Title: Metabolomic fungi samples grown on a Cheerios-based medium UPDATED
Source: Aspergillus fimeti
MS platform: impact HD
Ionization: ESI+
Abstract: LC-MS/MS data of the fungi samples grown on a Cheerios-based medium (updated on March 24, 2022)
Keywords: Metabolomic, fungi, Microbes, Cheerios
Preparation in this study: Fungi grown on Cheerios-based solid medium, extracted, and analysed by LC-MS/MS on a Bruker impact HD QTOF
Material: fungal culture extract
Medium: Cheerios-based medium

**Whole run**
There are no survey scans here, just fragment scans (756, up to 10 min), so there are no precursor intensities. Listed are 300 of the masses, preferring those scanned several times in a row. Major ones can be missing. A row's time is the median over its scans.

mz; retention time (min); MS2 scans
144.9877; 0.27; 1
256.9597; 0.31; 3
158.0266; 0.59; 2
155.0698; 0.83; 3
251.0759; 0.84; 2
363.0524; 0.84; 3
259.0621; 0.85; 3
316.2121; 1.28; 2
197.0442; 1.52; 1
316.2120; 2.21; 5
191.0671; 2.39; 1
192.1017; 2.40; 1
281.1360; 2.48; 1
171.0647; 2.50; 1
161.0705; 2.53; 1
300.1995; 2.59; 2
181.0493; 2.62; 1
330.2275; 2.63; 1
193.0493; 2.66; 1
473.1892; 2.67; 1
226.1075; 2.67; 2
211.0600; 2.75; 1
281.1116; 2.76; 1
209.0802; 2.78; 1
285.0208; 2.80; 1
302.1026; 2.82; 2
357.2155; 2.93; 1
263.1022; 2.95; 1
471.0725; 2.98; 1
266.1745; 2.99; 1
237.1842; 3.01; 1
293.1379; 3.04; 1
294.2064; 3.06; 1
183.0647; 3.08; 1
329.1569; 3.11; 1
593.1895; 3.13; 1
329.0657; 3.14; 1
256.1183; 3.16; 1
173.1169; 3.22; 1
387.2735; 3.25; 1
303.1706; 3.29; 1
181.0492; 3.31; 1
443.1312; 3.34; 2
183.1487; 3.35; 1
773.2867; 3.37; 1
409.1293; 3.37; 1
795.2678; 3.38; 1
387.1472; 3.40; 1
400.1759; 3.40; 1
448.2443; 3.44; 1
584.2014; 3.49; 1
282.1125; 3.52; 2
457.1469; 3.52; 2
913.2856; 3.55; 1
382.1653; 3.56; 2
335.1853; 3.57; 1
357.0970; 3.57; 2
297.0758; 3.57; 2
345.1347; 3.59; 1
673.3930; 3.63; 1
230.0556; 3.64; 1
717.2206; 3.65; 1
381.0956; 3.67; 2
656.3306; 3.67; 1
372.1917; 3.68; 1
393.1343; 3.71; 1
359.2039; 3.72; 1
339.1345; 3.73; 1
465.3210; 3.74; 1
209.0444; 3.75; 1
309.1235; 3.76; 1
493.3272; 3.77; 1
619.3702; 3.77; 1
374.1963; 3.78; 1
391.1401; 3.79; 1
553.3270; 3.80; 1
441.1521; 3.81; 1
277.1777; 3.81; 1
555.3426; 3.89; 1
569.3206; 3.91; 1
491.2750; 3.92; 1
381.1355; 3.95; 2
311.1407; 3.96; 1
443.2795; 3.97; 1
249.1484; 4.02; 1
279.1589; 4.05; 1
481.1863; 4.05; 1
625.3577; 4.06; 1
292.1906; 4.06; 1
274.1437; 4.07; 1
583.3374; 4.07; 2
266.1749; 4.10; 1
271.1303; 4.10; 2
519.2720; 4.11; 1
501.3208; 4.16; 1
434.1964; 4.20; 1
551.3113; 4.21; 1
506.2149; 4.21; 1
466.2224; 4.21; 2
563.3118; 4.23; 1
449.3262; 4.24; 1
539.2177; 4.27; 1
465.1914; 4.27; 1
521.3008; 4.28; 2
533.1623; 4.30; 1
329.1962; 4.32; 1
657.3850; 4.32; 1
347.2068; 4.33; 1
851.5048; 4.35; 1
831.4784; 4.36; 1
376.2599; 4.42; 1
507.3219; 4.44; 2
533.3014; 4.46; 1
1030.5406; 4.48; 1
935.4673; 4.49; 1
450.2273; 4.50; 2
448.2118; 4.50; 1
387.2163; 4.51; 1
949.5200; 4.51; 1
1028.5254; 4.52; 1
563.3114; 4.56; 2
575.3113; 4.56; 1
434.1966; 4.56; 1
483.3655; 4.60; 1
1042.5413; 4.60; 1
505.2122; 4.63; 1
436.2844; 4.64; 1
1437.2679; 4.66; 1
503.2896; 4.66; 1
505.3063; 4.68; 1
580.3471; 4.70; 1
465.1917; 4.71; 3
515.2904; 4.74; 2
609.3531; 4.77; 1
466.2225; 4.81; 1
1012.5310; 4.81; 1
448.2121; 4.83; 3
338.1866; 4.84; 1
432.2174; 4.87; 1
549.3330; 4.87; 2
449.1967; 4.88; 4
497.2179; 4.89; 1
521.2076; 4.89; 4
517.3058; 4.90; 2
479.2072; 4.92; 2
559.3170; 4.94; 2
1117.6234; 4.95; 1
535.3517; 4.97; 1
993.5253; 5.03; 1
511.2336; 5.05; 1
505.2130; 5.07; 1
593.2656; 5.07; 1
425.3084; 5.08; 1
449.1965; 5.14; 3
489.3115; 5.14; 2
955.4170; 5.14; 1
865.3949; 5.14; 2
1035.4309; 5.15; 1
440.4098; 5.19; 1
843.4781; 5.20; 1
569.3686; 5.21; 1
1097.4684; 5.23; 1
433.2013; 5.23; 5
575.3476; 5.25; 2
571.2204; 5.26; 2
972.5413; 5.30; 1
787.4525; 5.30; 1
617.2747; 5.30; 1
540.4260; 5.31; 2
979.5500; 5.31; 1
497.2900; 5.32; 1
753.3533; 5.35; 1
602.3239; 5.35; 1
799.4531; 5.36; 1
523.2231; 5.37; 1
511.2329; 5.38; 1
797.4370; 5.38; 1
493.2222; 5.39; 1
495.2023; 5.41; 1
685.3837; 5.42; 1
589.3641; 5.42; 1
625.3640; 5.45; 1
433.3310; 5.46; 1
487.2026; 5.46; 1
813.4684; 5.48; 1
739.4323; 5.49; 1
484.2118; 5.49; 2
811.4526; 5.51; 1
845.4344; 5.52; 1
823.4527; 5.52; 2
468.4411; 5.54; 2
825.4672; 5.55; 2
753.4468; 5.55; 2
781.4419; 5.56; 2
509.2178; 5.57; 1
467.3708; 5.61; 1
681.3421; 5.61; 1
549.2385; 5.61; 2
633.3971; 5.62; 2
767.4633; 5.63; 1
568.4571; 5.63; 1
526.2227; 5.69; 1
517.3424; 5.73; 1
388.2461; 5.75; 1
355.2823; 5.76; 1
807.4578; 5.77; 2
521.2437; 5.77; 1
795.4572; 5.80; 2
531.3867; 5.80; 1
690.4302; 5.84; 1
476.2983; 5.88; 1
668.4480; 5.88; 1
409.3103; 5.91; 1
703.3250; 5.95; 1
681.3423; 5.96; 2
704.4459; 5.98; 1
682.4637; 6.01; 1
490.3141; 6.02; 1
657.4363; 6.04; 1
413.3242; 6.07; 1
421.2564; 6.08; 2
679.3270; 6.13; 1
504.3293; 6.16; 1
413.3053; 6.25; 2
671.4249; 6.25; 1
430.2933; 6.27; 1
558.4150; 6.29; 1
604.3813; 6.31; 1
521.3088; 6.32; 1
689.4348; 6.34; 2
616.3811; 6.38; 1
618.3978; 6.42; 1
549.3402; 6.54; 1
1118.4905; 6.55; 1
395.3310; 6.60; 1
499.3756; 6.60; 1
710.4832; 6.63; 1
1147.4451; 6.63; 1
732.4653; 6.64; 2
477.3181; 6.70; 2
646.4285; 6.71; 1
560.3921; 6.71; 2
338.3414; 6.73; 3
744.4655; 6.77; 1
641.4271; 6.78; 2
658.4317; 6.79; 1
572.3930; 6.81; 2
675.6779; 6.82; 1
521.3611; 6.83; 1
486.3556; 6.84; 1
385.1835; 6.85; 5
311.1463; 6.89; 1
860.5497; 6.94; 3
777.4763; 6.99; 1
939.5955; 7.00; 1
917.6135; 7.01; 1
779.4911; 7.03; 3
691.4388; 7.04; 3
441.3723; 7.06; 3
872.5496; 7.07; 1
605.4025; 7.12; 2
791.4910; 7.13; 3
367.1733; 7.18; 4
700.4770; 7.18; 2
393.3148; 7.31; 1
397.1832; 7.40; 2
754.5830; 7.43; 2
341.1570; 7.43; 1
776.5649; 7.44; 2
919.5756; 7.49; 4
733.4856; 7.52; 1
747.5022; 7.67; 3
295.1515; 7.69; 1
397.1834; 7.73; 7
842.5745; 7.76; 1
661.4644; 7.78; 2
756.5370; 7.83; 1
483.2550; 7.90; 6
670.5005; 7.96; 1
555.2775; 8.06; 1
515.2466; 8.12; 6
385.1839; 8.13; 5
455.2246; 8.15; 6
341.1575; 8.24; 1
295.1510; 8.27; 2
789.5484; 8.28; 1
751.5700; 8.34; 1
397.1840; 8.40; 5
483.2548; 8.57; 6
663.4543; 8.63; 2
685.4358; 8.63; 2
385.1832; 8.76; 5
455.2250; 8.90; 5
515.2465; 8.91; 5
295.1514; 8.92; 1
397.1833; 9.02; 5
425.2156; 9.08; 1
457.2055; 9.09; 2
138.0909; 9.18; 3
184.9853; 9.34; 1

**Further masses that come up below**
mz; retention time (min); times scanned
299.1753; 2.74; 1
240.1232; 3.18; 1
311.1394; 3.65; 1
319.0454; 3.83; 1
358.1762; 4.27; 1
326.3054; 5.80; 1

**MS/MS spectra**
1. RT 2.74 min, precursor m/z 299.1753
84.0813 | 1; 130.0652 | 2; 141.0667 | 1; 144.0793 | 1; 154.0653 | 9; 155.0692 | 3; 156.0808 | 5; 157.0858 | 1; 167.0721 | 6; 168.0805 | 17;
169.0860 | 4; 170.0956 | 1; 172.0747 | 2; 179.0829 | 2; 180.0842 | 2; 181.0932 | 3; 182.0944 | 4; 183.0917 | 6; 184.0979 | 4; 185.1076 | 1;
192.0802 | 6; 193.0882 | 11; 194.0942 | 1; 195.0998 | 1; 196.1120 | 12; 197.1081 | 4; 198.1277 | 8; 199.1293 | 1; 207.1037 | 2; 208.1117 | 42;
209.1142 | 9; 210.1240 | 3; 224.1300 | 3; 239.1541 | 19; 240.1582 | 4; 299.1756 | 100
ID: C18H22N2O2, seen as [M+H]+. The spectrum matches Roquefortine A, CC(=O)OC1C(C)CN(C)C2Cc3c[nH]c4cccc(c34)C12 (MSI level 2).
Peak assignments:
  84.0813 C5H10N+ tetrahydropyridinium (piperidine type)
  130.0652 C9H8N+ indolylmethyl (quinolinium)
  154.0653 C11H8N+
  156.0808 C11H10N+
  167.0721 C12H9N+•
  168.0805 C12H10N+
  170.0956 C12H12N+
  172.0747 C11H10NO+
  183.0917 C12H11N2+
  193.0882 C14H11N+•
  196.1120 C14H14N+
  198.1277 C14H16N+
  208.1117 C15H14N+
  239.1541 C16H19N2+ (*C1C(C)CN(C)C2Cc3c[nH]c4cccc(c34)C12)
  299.1756 precursor

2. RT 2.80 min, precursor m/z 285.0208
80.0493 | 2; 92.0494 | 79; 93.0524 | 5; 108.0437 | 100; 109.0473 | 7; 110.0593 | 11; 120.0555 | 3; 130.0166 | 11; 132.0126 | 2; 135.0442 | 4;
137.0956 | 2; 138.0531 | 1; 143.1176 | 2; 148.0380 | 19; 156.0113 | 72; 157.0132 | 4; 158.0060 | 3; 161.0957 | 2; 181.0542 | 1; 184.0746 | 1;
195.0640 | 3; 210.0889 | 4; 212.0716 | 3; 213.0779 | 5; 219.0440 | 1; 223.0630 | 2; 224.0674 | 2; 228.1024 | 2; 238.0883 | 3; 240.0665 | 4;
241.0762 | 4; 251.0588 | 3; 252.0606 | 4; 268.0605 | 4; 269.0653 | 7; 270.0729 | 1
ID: [M+H]+ of C10H9ClN4O2S. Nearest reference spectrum Sulfachloropyridazine, Nc1ccc(S(=O)(=O)Nc2ccc(Cl)nn2)cc1; the fit is partial, so an isomer is as likely.
Peak assignments:
  80.0493 C5H6N+
  92.0494 C6H6N+
  108.0437 C6H6NO+
  110.0593 C6H8NO+
  120.0555 C6H6N3+
  130.0166 C4H5ClN3+
  156.0113 C6H6NO2S+

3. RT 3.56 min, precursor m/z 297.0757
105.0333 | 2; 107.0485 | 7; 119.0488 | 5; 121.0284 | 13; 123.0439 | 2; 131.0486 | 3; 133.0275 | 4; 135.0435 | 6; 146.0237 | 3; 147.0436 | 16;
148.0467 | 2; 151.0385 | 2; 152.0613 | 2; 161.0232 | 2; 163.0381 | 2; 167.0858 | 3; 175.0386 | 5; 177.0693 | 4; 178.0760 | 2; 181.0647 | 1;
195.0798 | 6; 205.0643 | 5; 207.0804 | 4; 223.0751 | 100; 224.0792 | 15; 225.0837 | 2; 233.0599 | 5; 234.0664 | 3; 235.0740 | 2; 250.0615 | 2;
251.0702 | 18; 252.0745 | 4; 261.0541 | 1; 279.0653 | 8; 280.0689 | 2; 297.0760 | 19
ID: C17H12O5, [M+H]+, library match (level 2). SMILES O=C1C(=Cc2ccc(O)cc2)OC(=O)C1c1ccc(O)cc1.
Peak assignments:
  105.0333 C7H5O+
  107.0485 C7H7O+
  119.0488 C8H7O+
  121.0284 C7H5O2+
  123.0439 C7H7O2+
  131.0486 C9H7O+
  133.0275 C8H5O2+
  135.0435 C8H7O2+
  147.0436 C9H7O2+ coumaroyl acylium
  151.0385 C8H7O3+
  161.0232 C9H5O3+
  163.0381 C9H7O3+
  167.0858 C13H11+
  175.0386 C10H7O3+
  177.0693 C14H9+
  181.0647 C13H9O+
  195.0798 C14H11O+
  205.0643 C15H9O+
  207.0804 C15H11O+
  223.0751 C15H11O2+
  233.0599 C16H9O2+
  235.0740 C16H11O2+
  251.0702 C16H11O3+
  261.0541 C17H9O3+
  279.0653 C17H11O4+
  297.0760 precursor

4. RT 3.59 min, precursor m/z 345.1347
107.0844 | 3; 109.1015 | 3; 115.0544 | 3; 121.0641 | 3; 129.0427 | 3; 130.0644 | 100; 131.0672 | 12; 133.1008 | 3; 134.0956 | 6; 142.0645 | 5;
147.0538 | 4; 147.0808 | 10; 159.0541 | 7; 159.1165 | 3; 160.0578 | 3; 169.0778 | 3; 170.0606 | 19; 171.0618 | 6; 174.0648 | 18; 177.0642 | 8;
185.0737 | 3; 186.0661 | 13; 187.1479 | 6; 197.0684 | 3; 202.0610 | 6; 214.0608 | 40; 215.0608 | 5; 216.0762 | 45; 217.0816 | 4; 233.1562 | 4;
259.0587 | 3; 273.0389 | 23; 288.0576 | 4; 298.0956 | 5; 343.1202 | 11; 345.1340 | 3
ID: [M+H]+ of C20H16N4O2; a weak lead is Glyantrypine, O=C1NCc2nc3ccccc3c(=O)n2C1Cc1c[nH]c2ccccc12 or something close to it.
Peak assignments:
  130.0644 C9H8N+
  142.0645 C10H8N+
  147.0808 C10H11O+
  159.0541 C9H7N2O+
  170.0606 C11H8NO+
  174.0648 C9H8N3O+
  186.0661 C10H8N3O+
  202.0610 C10H8N3O2+
  214.0608 C11H8N3O2+
  216.0762 C11H10N3O2+
  345.1340 precursor
Structure candidates for C20H16N4O2 [M+H]+, most likely first:
  Glyantrypine, O=C1NCc2nc3ccccc3c(=O)n2C1Cc1c[nH]c2ccccc12 0.32
  O=C1Cn2c(nc3ccccc3c2=O)C(Cc2c[nH]c3ccccc23)N1 0.06
  O=C1NCc2nc3ccccc3c(=O)n2C1Cc1cc2ccccc2[nH]1 0.05
  not listed 0.57

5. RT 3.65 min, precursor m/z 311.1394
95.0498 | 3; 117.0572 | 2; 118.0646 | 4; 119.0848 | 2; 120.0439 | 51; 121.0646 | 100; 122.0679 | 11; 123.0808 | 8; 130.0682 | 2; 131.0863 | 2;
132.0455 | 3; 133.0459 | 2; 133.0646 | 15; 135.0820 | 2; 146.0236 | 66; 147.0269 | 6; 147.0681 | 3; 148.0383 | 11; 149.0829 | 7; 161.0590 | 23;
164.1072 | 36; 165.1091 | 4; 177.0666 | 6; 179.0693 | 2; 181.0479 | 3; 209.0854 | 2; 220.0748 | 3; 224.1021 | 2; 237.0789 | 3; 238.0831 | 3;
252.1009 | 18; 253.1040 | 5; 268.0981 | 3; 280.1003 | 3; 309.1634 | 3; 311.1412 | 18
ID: Likely COc1ccc(CC2C(=O)Nc3ccccc3C(=O)N2C)cc1 (C18H18N2O3, [M+H]+).
Peak assignments:
  120.0439 C7H6NO+
  121.0646 C8H9O+ methoxybenzyl
  123.0808 C8H11O+ (*Cc1ccc(OC)cc1)
  133.0646 C9H9O+
  148.0383 C8H6NO2+
  161.0590 C10H9O2+
  164.1072 C10H14NO+
  252.1009 C16H14NO2+
  311.1412 precursor
Structure candidates for C18H18N2O3 [M+H]+, most likely first:
  COc1ccc(CC2C(=O)Nc3ccccc3C(=O)N2C)cc1 0.82
  not listed 0.18

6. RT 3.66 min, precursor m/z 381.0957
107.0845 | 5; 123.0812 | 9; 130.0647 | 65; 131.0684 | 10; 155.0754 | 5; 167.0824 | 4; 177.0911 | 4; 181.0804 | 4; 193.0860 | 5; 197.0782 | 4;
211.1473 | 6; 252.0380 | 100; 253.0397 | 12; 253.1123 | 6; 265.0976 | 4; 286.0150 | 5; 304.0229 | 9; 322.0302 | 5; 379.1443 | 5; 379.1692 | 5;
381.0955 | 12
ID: Likely oxoglyantrypine, O=C1NC(=O)C(Cc2c[nH]c3ccccc23)n2c1nc1ccccc1c2=O (C20H14N4O3, [M+Na]+).
Peak assignments:
  130.0647 C9H8N+ indolylmethyl (quinolinium)
  252.0380 C11H7N3NaO3+
  381.0955 precursor
Structure candidates for C20H14N4O3 [M+Na]+, most likely first:
  oxoglyantrypine, O=C1NC(=O)C(Cc2c[nH]c3ccccc23)n2c1nc1ccccc1c2=O 0.76
  not listed 0.24

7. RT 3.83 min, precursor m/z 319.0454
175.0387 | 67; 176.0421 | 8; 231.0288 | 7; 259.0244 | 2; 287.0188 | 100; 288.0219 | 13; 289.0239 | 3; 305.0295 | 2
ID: [M+H]+ of C15H10O8; best candidate, uncertain: Lateropyrone, COC(=O)c1oc(=O)c2c(O)c3c(=O)cc(C)oc3cc2c1O.
Peak assignments:
  175.0387 C10H7O3+
  231.0288 C12H7O5+
Structure candidates for C15H10O8 [M+H]+, most likely first:
  Lateropyrone, COC(=O)c1oc(=O)c2c(O)c3c(=O)cc(C)oc3cc2c1O 0.61
  COC(=O)c1c(C)c2c(=O)cc(O)c3c(O)oc(O)c(c1=O)c32 0.25
  not listed 0.14

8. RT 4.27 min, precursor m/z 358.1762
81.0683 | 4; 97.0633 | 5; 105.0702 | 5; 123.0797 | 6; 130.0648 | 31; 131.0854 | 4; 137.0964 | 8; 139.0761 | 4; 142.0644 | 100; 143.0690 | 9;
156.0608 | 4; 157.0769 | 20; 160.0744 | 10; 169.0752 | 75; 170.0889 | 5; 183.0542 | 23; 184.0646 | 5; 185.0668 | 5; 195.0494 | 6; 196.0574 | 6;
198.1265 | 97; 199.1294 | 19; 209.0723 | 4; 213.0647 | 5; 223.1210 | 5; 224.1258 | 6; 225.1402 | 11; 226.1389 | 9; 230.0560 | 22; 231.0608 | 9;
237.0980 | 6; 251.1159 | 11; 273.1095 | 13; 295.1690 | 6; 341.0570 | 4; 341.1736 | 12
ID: [M+H]+ of C19H23N3O4; best candidate, uncertain: Terezine E, CC(C)=CCc1cccc2c(CC(=NO)C(=O)NC(C)C(=O)O)c[nH]c12.
Peak assignments:
  105.0702 C8H9+
  123.0797 C8H11O+
  130.0648 C9H8N+
  131.0854 C10H11+
  137.0964 C9H13O+
  142.0644 C10H8N+
  160.0744 C10H10NO+
  169.0752 C11H9N2+
  183.0542 C11H7N2O+
  198.1265 C14H16N+
  213.0647 C12H9N2O2+
  230.0560 C11H8N3O3+
  273.1095 C14H15N3O3+•
  341.1736 C19H23N3O3+•
Structure candidates for C19H23N3O4 [M+H]+, most likely first:
  Terezine E, CC(C)=CCc1cccc2c(CC(=NO)C(=O)NC(C)C(=O)O)c[nH]c12 0.51
  not listed 0.49

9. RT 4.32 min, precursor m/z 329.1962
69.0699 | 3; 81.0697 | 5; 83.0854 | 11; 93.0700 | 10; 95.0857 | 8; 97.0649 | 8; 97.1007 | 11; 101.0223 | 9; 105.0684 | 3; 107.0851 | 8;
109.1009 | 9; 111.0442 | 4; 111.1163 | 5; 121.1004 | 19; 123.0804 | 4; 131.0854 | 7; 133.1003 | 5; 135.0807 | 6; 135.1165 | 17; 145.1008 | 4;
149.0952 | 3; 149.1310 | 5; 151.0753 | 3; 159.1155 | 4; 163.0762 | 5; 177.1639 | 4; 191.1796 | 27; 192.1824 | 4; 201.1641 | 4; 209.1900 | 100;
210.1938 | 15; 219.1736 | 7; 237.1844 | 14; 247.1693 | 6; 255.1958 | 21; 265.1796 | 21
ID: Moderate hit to 2-[(1S)-1-carboxyundecyl]-5-oxotetrahydrofuran-2-carboxylic acid, CCCCCCCCCCC(C(=O)O)C1(C(=O)O)CCC(=O)O1; C17H28O6 as [M+H]+. The formula is firmer than the structure. Chain, branch and double-bond positions are not determined.
Peak assignments:
  81.0697 C6H9+
  83.0854 C6H11+
  93.0700 C7H9+
  95.0857 C7H11+
  97.0649 C6H9O+
  101.0223 C4H5O3+
  107.0851 C8H11+
  109.1009 C8H13+
  111.1163 C8H15+
  121.1004 C9H13+
  131.0854 C10H11+
  135.0807 C9H11O+
  135.1165 C10H15+
  145.1008 C11H13+
  149.0952 C10H13O+
  191.1796 C14H23+
  201.1641 C15H21+
  209.1900 C14H25O+
  219.1736 C15H23O+
  237.1844 C15H25O2+
  247.1693 C16H23O2+
  255.1958 C15H27O3+
  265.1796 C16H25O3+

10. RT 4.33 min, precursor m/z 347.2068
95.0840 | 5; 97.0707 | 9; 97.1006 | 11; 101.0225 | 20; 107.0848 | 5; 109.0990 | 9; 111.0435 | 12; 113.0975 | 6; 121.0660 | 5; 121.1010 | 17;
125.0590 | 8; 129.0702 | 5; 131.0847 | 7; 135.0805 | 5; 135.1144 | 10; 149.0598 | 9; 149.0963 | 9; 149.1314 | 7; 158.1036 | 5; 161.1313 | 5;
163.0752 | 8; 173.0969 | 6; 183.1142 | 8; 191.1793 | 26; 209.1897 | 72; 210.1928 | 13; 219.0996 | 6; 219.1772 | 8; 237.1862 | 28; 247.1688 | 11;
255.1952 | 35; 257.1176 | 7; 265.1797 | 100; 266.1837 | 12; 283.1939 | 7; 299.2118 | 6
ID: [M+H]+ of C17H30O7; a weak lead is 3-Hydroxytetradecane-1,3,4-tricarboxylate, CCCCCCCCCCC(C(=O)O)C(O)(CCC(=O)O)C(=O)O or something close to it.
Peak assignments:
  97.1006 C7H13+
  101.0225 C4H5O3+
  107.0848 C8H11+
  111.0435 C6H7O2+
  121.1010 C9H13+
  125.0590 C7H9O2+
  129.0702 C10H9+
  131.0847 C10H11+
  135.0805 C9H11O+
  149.0598 C9H9O2+
  149.0963 C10H13O+
  149.1314 C11H17+
  161.1313 C12H17+
  163.0752 C10H11O2+
  191.1793 C14H23+
  209.1897 C14H25O+
  247.1688 C16H23O2+
  255.1952 C15H27O3+
  265.1797 C16H25O3+

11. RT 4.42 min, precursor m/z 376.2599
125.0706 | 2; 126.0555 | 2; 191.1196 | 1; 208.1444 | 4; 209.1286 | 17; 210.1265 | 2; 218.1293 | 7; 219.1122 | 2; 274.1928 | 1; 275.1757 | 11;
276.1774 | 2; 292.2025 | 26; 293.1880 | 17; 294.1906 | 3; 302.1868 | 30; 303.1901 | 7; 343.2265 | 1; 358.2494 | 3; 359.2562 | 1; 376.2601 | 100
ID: Likely CC(C)(C)C(=O)Nc1cc(NC(=O)C(C)(C)C)cc(NC(=O)C(C)(C)C)c1 (C21H33N3O3, [M+H]+). Likely class: Benzene and substituted derivatives.
Peak assignments:
  125.0706 C6H9N2O+
  126.0555 C6H8NO2+
  208.1444 C11H18N3O+
  209.1286 C11H17N2O2+
  218.1293 C12H16N3O+
  219.1122 C12H15N2O2+
  275.1757 C16H23N2O2+ (*c1cc(NC(=O)C(C)(C)C)cc(NC(=O)C(C)(C)C)c1)
  292.2025 C18H28O3+•
  293.1880 C19H23N3+•
  358.2494 C21H32N3O2+
  376.2601 precursor
Structure candidates for C21H33N3O3 [M+H]+, most likely first:
  CC(C)(C)C(=O)Nc1cc(NC(=O)C(C)(C)C)cc(NC(=O)C(C)(C)C)c1 0.71
  not listed 0.29

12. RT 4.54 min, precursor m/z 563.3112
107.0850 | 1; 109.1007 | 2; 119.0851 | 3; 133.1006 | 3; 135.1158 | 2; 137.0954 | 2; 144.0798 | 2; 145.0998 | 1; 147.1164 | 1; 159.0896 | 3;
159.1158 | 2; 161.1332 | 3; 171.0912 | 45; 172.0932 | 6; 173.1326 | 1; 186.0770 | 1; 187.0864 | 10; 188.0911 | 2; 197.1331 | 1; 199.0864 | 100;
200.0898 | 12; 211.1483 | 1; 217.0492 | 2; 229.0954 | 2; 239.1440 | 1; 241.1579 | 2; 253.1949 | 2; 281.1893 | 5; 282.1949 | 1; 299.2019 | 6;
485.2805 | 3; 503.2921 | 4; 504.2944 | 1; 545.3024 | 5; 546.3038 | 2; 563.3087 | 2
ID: Level 3: C33H42N2O6 | [M+H]+ | Teraspiridole A or isomer | CC(=O)OC1CC2C(C)(C)OC(=O)C=CC2(C)C2CCC3(C)OC4(CC3C12C)c1ccccc1N1C(=O)C(C)NC14.
Peak assignments:
  119.0851 C9H11+
  133.1006 C10H13+
  144.0798 C10H10N+
  147.1164 C11H15+
  159.1158 C12H15+
  171.0912 C11H11N2+
  173.1326 C13H17+
  187.0864 C11H11N2O+
  199.0864 C12H11N2O+
  211.1483 C16H19+
  241.1579 C17H21O+
  281.1893 C20H25O+
  485.2805 C31H37N2O3+
  563.3087 precursor

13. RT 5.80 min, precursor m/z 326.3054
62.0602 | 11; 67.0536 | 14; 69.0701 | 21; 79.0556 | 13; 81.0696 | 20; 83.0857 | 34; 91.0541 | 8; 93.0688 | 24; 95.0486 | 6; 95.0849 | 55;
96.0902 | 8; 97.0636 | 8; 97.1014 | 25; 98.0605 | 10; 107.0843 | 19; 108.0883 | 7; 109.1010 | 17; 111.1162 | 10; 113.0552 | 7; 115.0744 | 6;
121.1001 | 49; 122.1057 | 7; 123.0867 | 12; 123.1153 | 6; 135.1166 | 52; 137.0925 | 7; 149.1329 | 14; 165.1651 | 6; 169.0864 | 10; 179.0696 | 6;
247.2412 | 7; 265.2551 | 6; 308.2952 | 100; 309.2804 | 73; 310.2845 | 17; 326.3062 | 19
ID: Tentatively the lipid NAE 18:1 (C20H39NO2, [M+H]+).
Peak assignments:
  62.0602 C2H8NO+
  67.0536 C5H7+
  69.0701 C5H9+
  81.0696 C6H9+
  83.0857 C6H11+
  91.0541 C7H7+
  93.0688 C7H9+
  95.0486 C6H7O+
  95.0849 C7H11+
  97.0636 C6H9O+
  97.1014 C7H13+
  98.0605 C5H8NO+
  109.1010 C8H13+
  111.1162 C8H15+
  115.0744 C6H11O2+
  121.1001 C9H13+
  135.1166 C10H15+
  149.1329 C11H17+
  247.2412 C18H31+
  308.2952 C20H38NO+
  326.3062 precursor

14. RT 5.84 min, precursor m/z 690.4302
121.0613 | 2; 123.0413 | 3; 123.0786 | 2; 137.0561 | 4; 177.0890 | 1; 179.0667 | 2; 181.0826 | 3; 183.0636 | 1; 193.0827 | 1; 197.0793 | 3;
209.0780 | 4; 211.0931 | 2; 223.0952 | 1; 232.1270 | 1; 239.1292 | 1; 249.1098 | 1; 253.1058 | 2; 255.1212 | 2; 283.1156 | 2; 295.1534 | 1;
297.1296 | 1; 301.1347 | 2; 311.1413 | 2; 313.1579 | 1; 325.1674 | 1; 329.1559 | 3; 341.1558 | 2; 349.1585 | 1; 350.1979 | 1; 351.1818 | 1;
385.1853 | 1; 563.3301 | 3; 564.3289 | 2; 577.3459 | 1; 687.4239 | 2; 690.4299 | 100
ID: [M+Na]+ of C35H61N3O9; a weak lead is Enniatin A1, CCC(C)C1C(=O)OC(C(C)C)C(=O)N(C)C(C(C)CC)C(=O)OC(C(C)C)C(=O)N(C)C(C(C)C)C(=O)OC(C(C)C)C(=O)N1C or something close to it.
Peak assignments:
  123.0413 C5H8NaO2+
  181.0826 C8H14NaO3+
  183.0636 C7H9N3O3+•
  193.0827 C9H14NaO3+
  197.0793 C8H11N3O3+•
  209.0780 C9H14NaO4+
  211.0931 C9H16NaO4+
  223.0952 C12H15O4+
  232.1270 C7H19N3NaO4+
  239.1292 C16H17NO+•
  249.1098 C12H18NaO4+
  253.1058 C13H17O5+
  295.1534 C16H23O5+
  313.1579 C23H21O+
  350.1979 C22H26N2O2+•
  385.1853 C19H29O8+
  690.4299 precursor
Structure candidates for C35H61N3O9 [M+Na]+, most likely first:
  Enniatin A1, CCC(C)C1C(=O)OC(C(C)C)C(=O)N(C)C(C(C)CC)C(=O)OC(C(C)C)C(=O)N(C)C(C(C)C)C(=O)OC(C(C)C)C(=O)N1C 0.13
  Enniatin G, CC(C)CC1C(=O)OC(C(C)C)C(=O)N(C)C(C(C)C)C(=O)OC(C(C)C)C(=O)N(C)C(CC(C)C)C(=O)OC(C(C)C)C(=O)N1C 0.06
  Enniatin I, CCC(C)C1OC(=O)C(C(C)C)N(C)C(=O)C(C(C)C)OC(=O)C(C(C)C)N(C)C(=O)C(C(C)CC)OC(=O)C(C(C)C)N(C)C1=O 0.05
  not listed 0.76

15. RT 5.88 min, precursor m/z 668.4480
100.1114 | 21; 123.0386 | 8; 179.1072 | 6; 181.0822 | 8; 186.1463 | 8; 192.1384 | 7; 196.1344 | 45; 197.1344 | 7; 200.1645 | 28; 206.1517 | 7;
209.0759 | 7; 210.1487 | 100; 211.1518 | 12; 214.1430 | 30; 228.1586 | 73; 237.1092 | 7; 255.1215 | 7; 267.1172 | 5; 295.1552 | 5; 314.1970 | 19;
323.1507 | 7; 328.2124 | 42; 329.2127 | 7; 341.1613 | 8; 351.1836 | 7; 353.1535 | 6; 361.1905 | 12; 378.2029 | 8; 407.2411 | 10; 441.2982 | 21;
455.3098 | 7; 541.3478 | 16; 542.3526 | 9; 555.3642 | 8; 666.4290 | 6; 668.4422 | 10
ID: Elutes with scan 14, and together they fit one molecule, C35H61N3O9, as [M+Na]+ there and [M+H]+ here. Without that clue: [M+H]+ of C35H61N3O9; a weak lead is CCC(C)C1C(=O)OC(C(C)C)C(=O)N(C)C(CC(C)C)C(=O)OC(C(C)C)C(=O)N(C)C(C(C)C)C(=O)OC(C(C)C)C(=O)N1C or something close to it.
Peak assignments:
  100.1114 C6H14N+
  179.1072 C11H15O2+
  181.0822 C5H13N2O5+
  192.1384 C12H18NO+
  200.1645 C11H22NO2+
  209.0759 C6H13N2O6+
  210.1487 C12H20NO2+
  214.1430 C11H20NO3+
  228.1586 C12H22NO3+
  255.1215 C13H19O5+
  328.2124 C17H30NO5+
  351.1836 C25H23N2+
  361.1905 C23H25N2O2+
  407.2411 C23H35O6+
  455.3098 C24H43N2O6+
  541.3478 C28H49N2O8+
  555.3642 C29H51N2O8+
  668.4422 precursor

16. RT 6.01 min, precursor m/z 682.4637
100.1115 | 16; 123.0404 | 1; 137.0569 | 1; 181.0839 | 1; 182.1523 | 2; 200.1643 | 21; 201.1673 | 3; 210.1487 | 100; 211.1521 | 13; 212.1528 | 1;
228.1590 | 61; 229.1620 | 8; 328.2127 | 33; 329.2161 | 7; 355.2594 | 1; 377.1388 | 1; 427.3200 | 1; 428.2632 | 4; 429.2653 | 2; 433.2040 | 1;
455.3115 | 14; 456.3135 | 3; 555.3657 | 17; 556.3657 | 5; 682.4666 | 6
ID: Level 2: Enniatin A | C36H63N3O9 | [M+H]+ | CCC(C)C1C(=O)OC(C(C)C)C(=O)N(C)C(C(C)CC)C(=O)OC(C(C)C)C(=O)N(C)C(C(C)CC)C(=O)OC(C(C)C)C(=O)N1C Isomers are not excluded.
Peak assignments:
  100.1115 C6H14N+
  200.1643 C11H22NO2+
  210.1487 C12H20NO2+
  228.1590 C12H22NO3+
  328.2127 C20H28N2O2+•
  355.2594 C19H35N2O4+
  427.3200 C28H43O3+
  428.2632 C22H38NO7+
  455.3115 C24H43N2O6+
  555.3657 C34H51O6+
  682.4666 precursor

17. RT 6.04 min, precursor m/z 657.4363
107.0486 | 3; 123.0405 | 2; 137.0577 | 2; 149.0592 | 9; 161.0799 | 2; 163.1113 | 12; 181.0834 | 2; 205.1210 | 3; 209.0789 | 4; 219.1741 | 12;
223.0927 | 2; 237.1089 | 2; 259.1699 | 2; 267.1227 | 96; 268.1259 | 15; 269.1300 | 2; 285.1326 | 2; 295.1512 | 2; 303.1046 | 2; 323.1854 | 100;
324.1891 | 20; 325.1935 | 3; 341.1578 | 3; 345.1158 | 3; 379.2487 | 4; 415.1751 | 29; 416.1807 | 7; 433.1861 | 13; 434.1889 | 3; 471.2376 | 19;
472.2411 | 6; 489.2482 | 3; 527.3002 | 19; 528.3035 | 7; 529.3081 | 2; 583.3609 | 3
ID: [M+H]+ of C39H60O8; best candidate, uncertain: CC(C)(C)c1cc(CCC(=O)OCC(CO)(CO)COC(=O)CCc2cc(C(C)(C)C)c(O)c(C(C)(C)C)c2)cc(C(C)(C)C)c1O.
Peak assignments:
  149.0592 C9H9O2+
  163.1113 C11H15O+
  219.1741 C15H23O+
  267.1227 C14H19O5+
  323.1854 C18H27O5+
  415.1751 C23H27O7+
  433.1861 C23H29O8+
  471.2376 C27H35O7+
  527.3002 C31H43O7+
Structure candidates for C39H60O8 [M+H]+, most likely first:
  CC(C)(C)c1cc(CCC(=O)OCC(CO)(CO)COC(=O)CCc2cc(C(C)(C)C)c(O)c(C(C)(C)C)c2)cc(C(C)(C)C)c1O 0.65
  CC(C)(C)c1cc(CCC(=O)OCC(C)(COC(=O)CCc2cc(C(C)(C)C)c(O)c(C(C)(C)C)c2)C(O)O)cc(C(C)(C)C)c1O 0.07
  not listed 0.28

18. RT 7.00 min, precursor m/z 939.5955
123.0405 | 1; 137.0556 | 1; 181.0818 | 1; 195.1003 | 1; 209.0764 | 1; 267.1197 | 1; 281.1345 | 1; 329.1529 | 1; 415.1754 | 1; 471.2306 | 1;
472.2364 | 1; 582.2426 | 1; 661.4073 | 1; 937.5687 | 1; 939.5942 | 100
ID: [M+Na]+ of C56H84O10; best candidate, uncertain: CC(C)(C)c1cc(CCC(=O)OCC(CO)(COC(=O)CCc2cc(C(C)(C)C)c(O)c(C(C)(C)C)c2)COC(=O)CCc2cc(C(C)(C)C)c(O)c(C(C)(C)C)c2)cc(C(C)(C)C)c1O. Another ion of the same compound would help confirm this.
Peak assignments:
  123.0405 C5H8NaO2+
  195.1003 C11H15O3+
  267.1197 C12H20NaO5+
  281.1345 C13H22NaO5+
  329.1529 C23H21O2+
  415.1754 C23H27O7+
  471.2306 C34H31O2+
  582.2426 C30H39NaO10+•
  939.5942 precursor

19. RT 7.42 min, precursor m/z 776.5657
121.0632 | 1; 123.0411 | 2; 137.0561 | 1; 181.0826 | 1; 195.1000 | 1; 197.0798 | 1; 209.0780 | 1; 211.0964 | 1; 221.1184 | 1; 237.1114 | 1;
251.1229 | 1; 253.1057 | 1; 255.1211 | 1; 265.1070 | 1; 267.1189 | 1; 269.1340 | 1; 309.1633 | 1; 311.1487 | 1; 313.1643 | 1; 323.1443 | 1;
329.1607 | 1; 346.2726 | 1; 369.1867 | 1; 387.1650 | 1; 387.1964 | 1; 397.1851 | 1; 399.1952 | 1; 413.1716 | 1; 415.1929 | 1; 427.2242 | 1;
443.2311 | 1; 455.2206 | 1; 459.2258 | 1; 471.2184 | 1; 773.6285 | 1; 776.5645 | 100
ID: Probably HexCer 37:3;O3, C43H79NO9, as [M+Na]+. Another ion of the same compound would help confirm this.
Peak assignments:
  123.0411 C5H8NaO2+
  137.0561 C6H10NaO2+
  181.0826 C8H14NaO3+
  197.0798 C10H13O4+
  209.0780 C9H14NaO4+
  211.0964 C11H15O4+
  237.1114 C13H17O4+
  253.1057 C13H17O5+
  265.1070 C14H17O5+
  267.1189 C12H20NaO5+
  309.1633 C24H21+
  311.1487 C16H23O6+
  313.1643 C16H25O6+
  329.1607 C19H23NO4+•
  346.2726 C22H36NO2+
  369.1867 C17H30NaO7+
  387.1650 C18H27O9+
  397.1851 C20H29O8+
  415.1929 C18H32NaO9+
  776.5645 precursor

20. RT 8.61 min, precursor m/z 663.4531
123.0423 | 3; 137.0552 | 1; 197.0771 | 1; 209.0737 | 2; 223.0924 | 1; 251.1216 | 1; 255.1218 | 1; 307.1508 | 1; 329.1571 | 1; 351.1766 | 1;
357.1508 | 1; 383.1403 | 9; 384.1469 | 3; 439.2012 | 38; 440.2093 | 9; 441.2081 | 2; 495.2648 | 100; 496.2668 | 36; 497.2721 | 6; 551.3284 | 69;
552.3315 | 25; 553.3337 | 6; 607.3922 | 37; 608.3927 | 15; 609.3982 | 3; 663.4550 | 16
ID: C42H63O4P, seen as [M+H]+. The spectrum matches Tris(2,4-di-tert-butylphenyl)phosphate, CC(C)(C)c1ccc(OP(=O)(Oc2ccc(C(C)(C)C)cc2C(C)(C)C)Oc2ccc(C(C)(C)C)cc2C(C)(C)C)c(C(C)(C)C)c1 (MSI level 2).
Peak assignments:
  383.1403 C22H24O4P+
  439.2012 C26H32O4P+
  495.2648 C30H40O4P+
  551.3284 C34H48O4P+
  663.4550 precursor

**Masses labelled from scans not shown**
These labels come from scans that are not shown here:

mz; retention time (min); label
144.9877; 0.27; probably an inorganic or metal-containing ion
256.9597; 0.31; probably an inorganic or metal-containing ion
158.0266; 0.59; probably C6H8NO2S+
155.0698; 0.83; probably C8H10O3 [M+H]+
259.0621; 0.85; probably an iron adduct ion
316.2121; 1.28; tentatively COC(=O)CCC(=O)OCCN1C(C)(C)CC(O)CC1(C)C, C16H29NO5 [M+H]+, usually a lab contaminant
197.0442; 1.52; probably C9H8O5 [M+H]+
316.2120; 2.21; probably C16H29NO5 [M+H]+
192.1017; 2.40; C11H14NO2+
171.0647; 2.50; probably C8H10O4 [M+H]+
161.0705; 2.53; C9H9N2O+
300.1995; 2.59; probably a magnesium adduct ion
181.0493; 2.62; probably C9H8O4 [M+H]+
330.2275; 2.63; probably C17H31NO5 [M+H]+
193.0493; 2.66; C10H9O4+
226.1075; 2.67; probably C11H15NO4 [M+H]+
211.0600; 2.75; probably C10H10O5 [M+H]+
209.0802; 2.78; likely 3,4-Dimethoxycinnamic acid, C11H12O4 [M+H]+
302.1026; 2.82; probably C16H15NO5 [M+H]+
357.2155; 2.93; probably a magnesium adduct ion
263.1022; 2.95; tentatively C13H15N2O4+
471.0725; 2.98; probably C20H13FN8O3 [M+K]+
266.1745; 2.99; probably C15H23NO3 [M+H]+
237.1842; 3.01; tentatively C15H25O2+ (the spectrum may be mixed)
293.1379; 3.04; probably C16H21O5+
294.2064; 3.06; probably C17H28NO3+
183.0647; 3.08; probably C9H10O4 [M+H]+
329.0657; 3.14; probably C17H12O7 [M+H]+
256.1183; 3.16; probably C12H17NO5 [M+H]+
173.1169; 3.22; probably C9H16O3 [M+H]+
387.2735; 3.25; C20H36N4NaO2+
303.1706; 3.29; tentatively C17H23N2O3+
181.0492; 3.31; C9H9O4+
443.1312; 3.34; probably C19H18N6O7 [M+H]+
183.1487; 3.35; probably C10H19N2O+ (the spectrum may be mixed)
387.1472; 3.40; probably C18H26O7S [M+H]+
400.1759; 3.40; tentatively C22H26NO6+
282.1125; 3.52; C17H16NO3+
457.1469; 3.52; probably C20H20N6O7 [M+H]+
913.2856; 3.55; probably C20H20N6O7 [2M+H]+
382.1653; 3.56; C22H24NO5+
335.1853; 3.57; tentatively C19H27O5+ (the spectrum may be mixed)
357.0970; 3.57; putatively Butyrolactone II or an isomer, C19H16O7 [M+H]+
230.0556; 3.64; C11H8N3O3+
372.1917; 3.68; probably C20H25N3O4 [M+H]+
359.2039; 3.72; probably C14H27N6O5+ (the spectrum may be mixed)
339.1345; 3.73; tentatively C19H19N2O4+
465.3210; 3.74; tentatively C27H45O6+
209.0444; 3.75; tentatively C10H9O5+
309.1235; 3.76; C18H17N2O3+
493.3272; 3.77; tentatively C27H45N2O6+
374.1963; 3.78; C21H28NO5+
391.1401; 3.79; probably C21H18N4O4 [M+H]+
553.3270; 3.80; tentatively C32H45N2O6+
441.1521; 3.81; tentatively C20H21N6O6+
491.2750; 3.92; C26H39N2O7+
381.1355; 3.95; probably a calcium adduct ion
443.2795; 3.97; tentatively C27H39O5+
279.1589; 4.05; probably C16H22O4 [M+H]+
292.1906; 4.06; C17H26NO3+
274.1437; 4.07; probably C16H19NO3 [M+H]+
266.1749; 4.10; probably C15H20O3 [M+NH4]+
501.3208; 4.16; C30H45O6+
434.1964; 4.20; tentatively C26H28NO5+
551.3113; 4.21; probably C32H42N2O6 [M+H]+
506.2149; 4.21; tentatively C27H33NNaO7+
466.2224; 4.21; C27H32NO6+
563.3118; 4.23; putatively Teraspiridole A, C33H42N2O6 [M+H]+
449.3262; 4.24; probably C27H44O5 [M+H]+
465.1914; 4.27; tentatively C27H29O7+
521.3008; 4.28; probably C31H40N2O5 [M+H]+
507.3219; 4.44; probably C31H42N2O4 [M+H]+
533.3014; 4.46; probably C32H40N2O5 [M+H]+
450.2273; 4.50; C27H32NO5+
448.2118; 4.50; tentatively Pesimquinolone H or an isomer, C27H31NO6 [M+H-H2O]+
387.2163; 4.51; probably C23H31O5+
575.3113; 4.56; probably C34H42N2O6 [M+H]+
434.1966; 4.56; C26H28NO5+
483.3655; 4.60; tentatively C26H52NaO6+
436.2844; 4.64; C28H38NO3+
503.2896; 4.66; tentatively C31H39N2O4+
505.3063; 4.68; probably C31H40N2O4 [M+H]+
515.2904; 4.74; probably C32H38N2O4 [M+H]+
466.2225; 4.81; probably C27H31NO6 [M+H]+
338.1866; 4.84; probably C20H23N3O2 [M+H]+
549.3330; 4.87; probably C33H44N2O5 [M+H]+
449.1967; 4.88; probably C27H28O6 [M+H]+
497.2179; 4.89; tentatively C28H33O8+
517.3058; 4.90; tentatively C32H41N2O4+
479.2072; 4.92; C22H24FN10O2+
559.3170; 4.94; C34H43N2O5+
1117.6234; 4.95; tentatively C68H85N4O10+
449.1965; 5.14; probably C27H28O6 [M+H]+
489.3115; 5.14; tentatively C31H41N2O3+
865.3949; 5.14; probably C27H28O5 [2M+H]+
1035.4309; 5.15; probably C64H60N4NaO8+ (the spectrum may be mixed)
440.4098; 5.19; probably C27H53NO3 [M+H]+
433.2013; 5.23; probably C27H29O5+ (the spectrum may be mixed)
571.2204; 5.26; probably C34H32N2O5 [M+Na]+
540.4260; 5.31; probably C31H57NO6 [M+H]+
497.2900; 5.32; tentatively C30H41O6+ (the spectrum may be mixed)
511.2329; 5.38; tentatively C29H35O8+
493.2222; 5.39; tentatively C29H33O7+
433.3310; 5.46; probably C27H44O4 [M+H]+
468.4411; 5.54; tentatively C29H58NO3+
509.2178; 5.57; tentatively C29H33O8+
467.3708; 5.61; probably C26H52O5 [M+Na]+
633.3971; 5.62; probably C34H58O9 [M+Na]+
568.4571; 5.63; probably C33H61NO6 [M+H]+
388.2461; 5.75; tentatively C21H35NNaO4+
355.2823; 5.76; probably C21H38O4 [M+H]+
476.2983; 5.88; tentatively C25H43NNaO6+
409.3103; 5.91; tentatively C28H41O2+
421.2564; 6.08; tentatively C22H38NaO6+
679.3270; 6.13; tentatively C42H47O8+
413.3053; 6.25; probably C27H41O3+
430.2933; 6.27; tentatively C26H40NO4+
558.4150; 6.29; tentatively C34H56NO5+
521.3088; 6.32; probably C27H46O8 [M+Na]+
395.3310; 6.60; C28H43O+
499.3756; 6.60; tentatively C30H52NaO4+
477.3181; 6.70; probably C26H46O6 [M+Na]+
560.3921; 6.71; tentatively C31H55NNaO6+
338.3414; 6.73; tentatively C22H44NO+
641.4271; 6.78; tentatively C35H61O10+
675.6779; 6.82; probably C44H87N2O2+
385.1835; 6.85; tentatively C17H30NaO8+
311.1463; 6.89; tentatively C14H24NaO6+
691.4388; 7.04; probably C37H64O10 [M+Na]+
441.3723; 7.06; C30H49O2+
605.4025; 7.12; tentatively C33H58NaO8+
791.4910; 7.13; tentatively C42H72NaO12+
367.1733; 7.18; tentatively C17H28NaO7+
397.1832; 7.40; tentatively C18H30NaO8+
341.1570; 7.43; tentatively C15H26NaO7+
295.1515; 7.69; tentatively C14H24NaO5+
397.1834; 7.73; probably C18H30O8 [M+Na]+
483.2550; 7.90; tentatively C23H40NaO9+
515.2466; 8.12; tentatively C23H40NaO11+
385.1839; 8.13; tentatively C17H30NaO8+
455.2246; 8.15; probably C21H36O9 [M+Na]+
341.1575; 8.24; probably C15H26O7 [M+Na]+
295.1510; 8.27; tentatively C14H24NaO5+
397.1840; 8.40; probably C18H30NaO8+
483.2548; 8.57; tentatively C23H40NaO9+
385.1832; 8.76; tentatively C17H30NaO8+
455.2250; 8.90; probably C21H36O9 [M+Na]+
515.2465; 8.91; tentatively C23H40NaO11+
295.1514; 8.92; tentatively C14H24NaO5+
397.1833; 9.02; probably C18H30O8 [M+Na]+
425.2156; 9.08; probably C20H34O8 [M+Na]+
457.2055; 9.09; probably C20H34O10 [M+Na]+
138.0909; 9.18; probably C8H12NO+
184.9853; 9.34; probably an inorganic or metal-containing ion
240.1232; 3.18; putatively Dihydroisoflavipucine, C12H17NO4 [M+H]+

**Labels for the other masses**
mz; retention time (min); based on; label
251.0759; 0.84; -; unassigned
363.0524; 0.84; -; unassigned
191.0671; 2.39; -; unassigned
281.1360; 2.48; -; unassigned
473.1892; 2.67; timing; probably [2M+Na]+ of the molecule that gives 226.1075 (C11H15NO4)
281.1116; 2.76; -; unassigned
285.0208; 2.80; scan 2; tentatively Sulfachloropyridazine or an isomer, C10H9ClN4O2S [M+H]+, often an added standard
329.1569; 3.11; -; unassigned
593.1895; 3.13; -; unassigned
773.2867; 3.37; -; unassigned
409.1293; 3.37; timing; probably [M+Na]+ of the molecule that gives 387.1472 (C18H26O7S)
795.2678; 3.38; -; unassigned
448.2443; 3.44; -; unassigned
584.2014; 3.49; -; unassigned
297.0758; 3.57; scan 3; putatively O=C1OC(=Cc2ccc(O)cc2)C(=O)C1c1ccc(O)cc1, C17H12O5 [M+H]+
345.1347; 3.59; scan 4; tentatively Glyantrypine or an isomer, C20H16N4O2 [M+H]+
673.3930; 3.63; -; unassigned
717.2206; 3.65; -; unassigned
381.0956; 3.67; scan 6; likely oxoglyantrypine, C20H14N4O3 [M+Na]+
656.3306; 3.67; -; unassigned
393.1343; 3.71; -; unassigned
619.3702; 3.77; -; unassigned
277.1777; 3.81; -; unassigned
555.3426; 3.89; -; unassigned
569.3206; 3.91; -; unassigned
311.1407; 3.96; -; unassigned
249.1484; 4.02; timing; probably [M+H]+ of the molecule that gives 266.1749 (C15H20O3)
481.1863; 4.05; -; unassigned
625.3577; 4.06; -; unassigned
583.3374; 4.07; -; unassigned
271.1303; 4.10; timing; probably [M+Na]+ of the molecule that gives 266.1749 (C15H20O3)
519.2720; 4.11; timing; probably [2M+Na]+ of the molecule that gives 266.1749 (C15H20O3)
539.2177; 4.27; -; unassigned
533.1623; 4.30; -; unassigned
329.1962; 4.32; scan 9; tentatively 2-[(1S)-1-carboxyundecyl]-5-oxotetrahydrofuran-2-carboxylic acid or an isomer, C17H28O6 [M+H]+
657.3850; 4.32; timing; probably [2M+H]+ of the molecule that gives 329.1962 (C17H28O6)
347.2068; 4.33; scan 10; tentatively 3-Hydroxytetradecane-1,3,4-tricarboxylate or an isomer, C17H30O7 [M+H]+
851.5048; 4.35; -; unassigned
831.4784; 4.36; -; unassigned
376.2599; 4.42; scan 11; likely CC(C)(C)C(=O)Nc1cc(NC(=O)C(C)(C)C)cc(NC(=O)C(C)(C)C)c1, C21H33N3O3 [M+H]+, usually a lab contaminant
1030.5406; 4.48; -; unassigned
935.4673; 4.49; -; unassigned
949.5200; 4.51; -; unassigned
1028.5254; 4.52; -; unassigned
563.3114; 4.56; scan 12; tentatively Teraspiridole A or an isomer, C33H42N2O6 [M+H]+
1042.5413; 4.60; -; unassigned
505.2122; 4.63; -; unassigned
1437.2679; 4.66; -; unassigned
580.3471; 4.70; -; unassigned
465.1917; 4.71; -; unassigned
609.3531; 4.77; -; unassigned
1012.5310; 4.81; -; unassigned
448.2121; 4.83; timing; probably [M+H-H2O]+ of the molecule that gives 466.2225 (C27H31NO6)
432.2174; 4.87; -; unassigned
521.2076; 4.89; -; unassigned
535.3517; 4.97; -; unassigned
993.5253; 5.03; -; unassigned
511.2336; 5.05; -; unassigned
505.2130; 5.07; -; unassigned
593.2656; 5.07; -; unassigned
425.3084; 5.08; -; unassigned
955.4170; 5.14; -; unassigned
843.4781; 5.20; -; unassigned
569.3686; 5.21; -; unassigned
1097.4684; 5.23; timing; probably [2M+H]+ of the molecule that gives 571.2204 (C34H32N2O5)
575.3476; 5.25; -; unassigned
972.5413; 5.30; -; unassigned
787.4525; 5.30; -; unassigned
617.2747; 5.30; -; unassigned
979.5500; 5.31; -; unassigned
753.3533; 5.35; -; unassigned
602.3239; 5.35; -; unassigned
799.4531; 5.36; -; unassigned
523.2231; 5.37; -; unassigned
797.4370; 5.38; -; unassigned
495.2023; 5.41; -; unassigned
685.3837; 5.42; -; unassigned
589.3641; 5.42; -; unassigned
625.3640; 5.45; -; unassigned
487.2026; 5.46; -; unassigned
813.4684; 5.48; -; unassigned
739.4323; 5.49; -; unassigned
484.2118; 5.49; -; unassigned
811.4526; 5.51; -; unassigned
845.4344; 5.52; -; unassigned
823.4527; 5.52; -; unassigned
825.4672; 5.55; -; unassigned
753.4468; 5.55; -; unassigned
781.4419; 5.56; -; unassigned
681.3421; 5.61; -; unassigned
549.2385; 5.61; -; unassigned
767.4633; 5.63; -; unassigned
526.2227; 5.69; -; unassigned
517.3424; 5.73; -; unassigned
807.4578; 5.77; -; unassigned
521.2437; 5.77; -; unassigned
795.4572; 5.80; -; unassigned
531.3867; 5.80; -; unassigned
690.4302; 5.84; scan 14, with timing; tentatively Enniatin A1 or an isomer, C35H61N3O9 [M+Na]+, though it may just be [M+Na]+ of the molecule that gives 668.4480 (C35H61N3O9)
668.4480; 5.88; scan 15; tentatively CCC(C)C1C(=O)OC(C(C)C)C(=O)N(C)C(CC(C)C)C(=O)OC(C(C)C)C(=O)N(C)C(C(C)C)C(=O)OC(C(C)C)C(=O)N1C or an isomer, C35H61N3O9 [M+H]+
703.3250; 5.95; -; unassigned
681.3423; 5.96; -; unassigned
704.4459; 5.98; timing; probably [M+Na]+ of the molecule that gives 682.4637 (putatively Enniatin A or an isomer)
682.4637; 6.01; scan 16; putatively Enniatin A or an isomer, C36H63N3O9 [M+H]+
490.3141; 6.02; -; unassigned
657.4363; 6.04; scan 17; tentatively CC(C)(C)c1cc(CCC(=O)OCC(CO)(CO)COC(=O)CCc2cc(C(C)(C)C)c(O)c(C(C)(C)C)c2)cc(C(C)(C)C)c1O, C39H60O8 [M+H]+, usually a lab contaminant
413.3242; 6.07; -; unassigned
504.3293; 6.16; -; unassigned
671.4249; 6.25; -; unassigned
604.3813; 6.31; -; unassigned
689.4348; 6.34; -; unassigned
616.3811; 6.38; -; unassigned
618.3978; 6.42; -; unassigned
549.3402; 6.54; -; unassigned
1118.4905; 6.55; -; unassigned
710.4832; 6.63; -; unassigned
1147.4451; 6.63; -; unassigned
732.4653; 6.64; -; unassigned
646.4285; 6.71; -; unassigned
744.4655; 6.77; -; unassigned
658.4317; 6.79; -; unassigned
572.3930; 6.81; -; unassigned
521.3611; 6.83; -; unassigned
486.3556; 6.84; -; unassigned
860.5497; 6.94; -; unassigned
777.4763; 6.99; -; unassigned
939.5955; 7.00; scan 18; tentatively CC(C)(C)c1cc(CCC(=O)OCC(CO)(COC(=O)CCc2cc(C(C)(C)C)c(O)c(C(C)(C)C)c2)COC(=O)CCc2cc(C(C)(C)C)c(O)c(C(C)(C)C)c2)cc(C(C)(C)C)c1O, C56H84O10 [M+Na]+, usually a lab contaminant
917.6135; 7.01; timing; probably [M+H]+ of the molecule that gives 939.5955 (C56H84O10), usually a lab contaminant
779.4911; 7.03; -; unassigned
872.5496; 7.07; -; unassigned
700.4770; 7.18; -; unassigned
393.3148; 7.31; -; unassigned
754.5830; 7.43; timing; probably [M+H]+ of the molecule that gives 776.5649 (likely HexCer 37:3;O3)
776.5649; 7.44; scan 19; likely HexCer 37:3;O3, C43H79NO9 [M+Na]+
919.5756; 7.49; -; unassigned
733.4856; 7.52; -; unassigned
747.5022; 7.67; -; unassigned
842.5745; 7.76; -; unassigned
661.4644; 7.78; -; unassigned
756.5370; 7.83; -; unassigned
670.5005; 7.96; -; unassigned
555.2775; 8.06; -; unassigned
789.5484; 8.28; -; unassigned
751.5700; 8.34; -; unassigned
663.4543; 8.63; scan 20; putatively Tris(2,4-di-tert-butylphenyl)phosphate, C42H63O4P [M+H]+, usually a lab contaminant
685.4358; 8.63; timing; probably [M+Na]+ of the molecule that gives 663.4543 (putatively Tris(2,4-di-tert-butylphenyl)phosphate), usually a lab contaminant
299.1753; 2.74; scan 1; putatively Roquefortine A, C18H22N2O2 [M+H]+
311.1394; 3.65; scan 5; likely COc1ccc(CC2C(=O)Nc3ccccc3C(=O)N2C)cc1, C18H18N2O3 [M+H]+
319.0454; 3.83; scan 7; tentatively Lateropyrone, C15H10O8 [M+H]+
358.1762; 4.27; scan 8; tentatively Terezine E, C19H23N3O4 [M+H]+
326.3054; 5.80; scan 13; tentatively NAE 18:1, C20H39NO2 [M+H]+

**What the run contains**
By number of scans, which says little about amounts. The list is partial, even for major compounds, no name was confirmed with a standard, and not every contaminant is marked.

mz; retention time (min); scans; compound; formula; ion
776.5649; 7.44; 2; likely HexCer 37:3;O3; C43H79NO9; [M+Na]+
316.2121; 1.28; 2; tentatively COC(=O)CCC(=O)OCCN1C(C)(C)CC(O)CC1(C)C, usually a lab contaminant; C16H29NO5; [M+H]+
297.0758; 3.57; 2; putatively O=C1OC(=Cc2ccc(O)cc2)C(=O)C1c1ccc(O)cc1; C17H12O5; [M+H]+
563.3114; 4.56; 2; tentatively Teraspiridole A or an isomer; C33H42N2O6; [M+H]+
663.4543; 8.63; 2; putatively Tris(2,4-di-tert-butylphenyl)phosphate, usually a lab contaminant; C42H63O4P; [M+H]+
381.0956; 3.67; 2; likely oxoglyantrypine; C20H14N4O3; [M+Na]+
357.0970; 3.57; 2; putatively Butyrolactone II or an isomer; C19H16O7; [M+H]+
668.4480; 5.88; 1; tentatively CCC(C)C1C(=O)OC(C(C)C)C(=O)N(C)C(CC(C)C)C(=O)OC(C(C)C)C(=O)N(C)C(C(C)C)C(=O)OC(C(C)C)C(=O)N1C or an isomer; C35H61N3O9; [M+H]+
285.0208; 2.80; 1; tentatively Sulfachloropyridazine or an isomer, often an added standard; C10H9ClN4O2S; [M+H]+
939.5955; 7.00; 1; tentatively CC(C)(C)c1cc(CCC(=O)OCC(CO)(COC(=O)CCc2cc(C(C)(C)C)c(O)c(C(C)(C)C)c2)COC(=O)CCc2cc(C(C)(C)C)c(O)c(C(C)(C)C)c2)cc(C(C)(C)C)c1O, usually a lab contaminant; C56H84O10; [M+Na]+
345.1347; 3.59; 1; tentatively Glyantrypine or an isomer; C20H16N4O2; [M+H]+
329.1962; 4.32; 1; tentatively 2-[(1S)-1-carboxyundecyl]-5-oxotetrahydrofuran-2-carboxylic acid or an isomer; C17H28O6; [M+H]+
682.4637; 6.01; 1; putatively Enniatin A or an isomer; C36H63N3O9; [M+H]+
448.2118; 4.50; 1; tentatively Pesimquinolone H or an isomer; C27H31NO6; [M+H-H2O]+
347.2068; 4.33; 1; tentatively 3-Hydroxytetradecane-1,3,4-tricarboxylate or an isomer; C17H30O7; [M+H]+
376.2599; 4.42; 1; likely CC(C)(C)C(=O)Nc1cc(NC(=O)C(C)(C)C)cc(NC(=O)C(C)(C)C)c1, usually a lab contaminant; C21H33N3O3; [M+H]+
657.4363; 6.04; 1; tentatively CC(C)(C)c1cc(CCC(=O)OCC(CO)(CO)COC(=O)CCc2cc(C(C)(C)C)c(O)c(C(C)(C)C)c2)cc(C(C)(C)C)c1O, usually a lab contaminant; C39H60O8; [M+H]+
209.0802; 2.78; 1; likely 3,4-Dimethoxycinnamic acid; C11H12O4; [M+H]+
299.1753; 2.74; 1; putatively Roquefortine A; C18H22N2O2; [M+H]+
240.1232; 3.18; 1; putatively Dihydroisoflavipucine; C12H17NO4; [M+H]+
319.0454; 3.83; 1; tentatively Lateropyrone; C15H10O8; [M+H]+
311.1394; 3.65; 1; likely COc1ccc(CC2C(=O)Nc3ccccc3C(=O)N2C)cc1; C18H18N2O3; [M+H]+
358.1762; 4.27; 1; tentatively Terezine E; C19H23N3O4; [M+H]+
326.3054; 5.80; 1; tentatively NAE 18:1; C20H39NO2; [M+H]+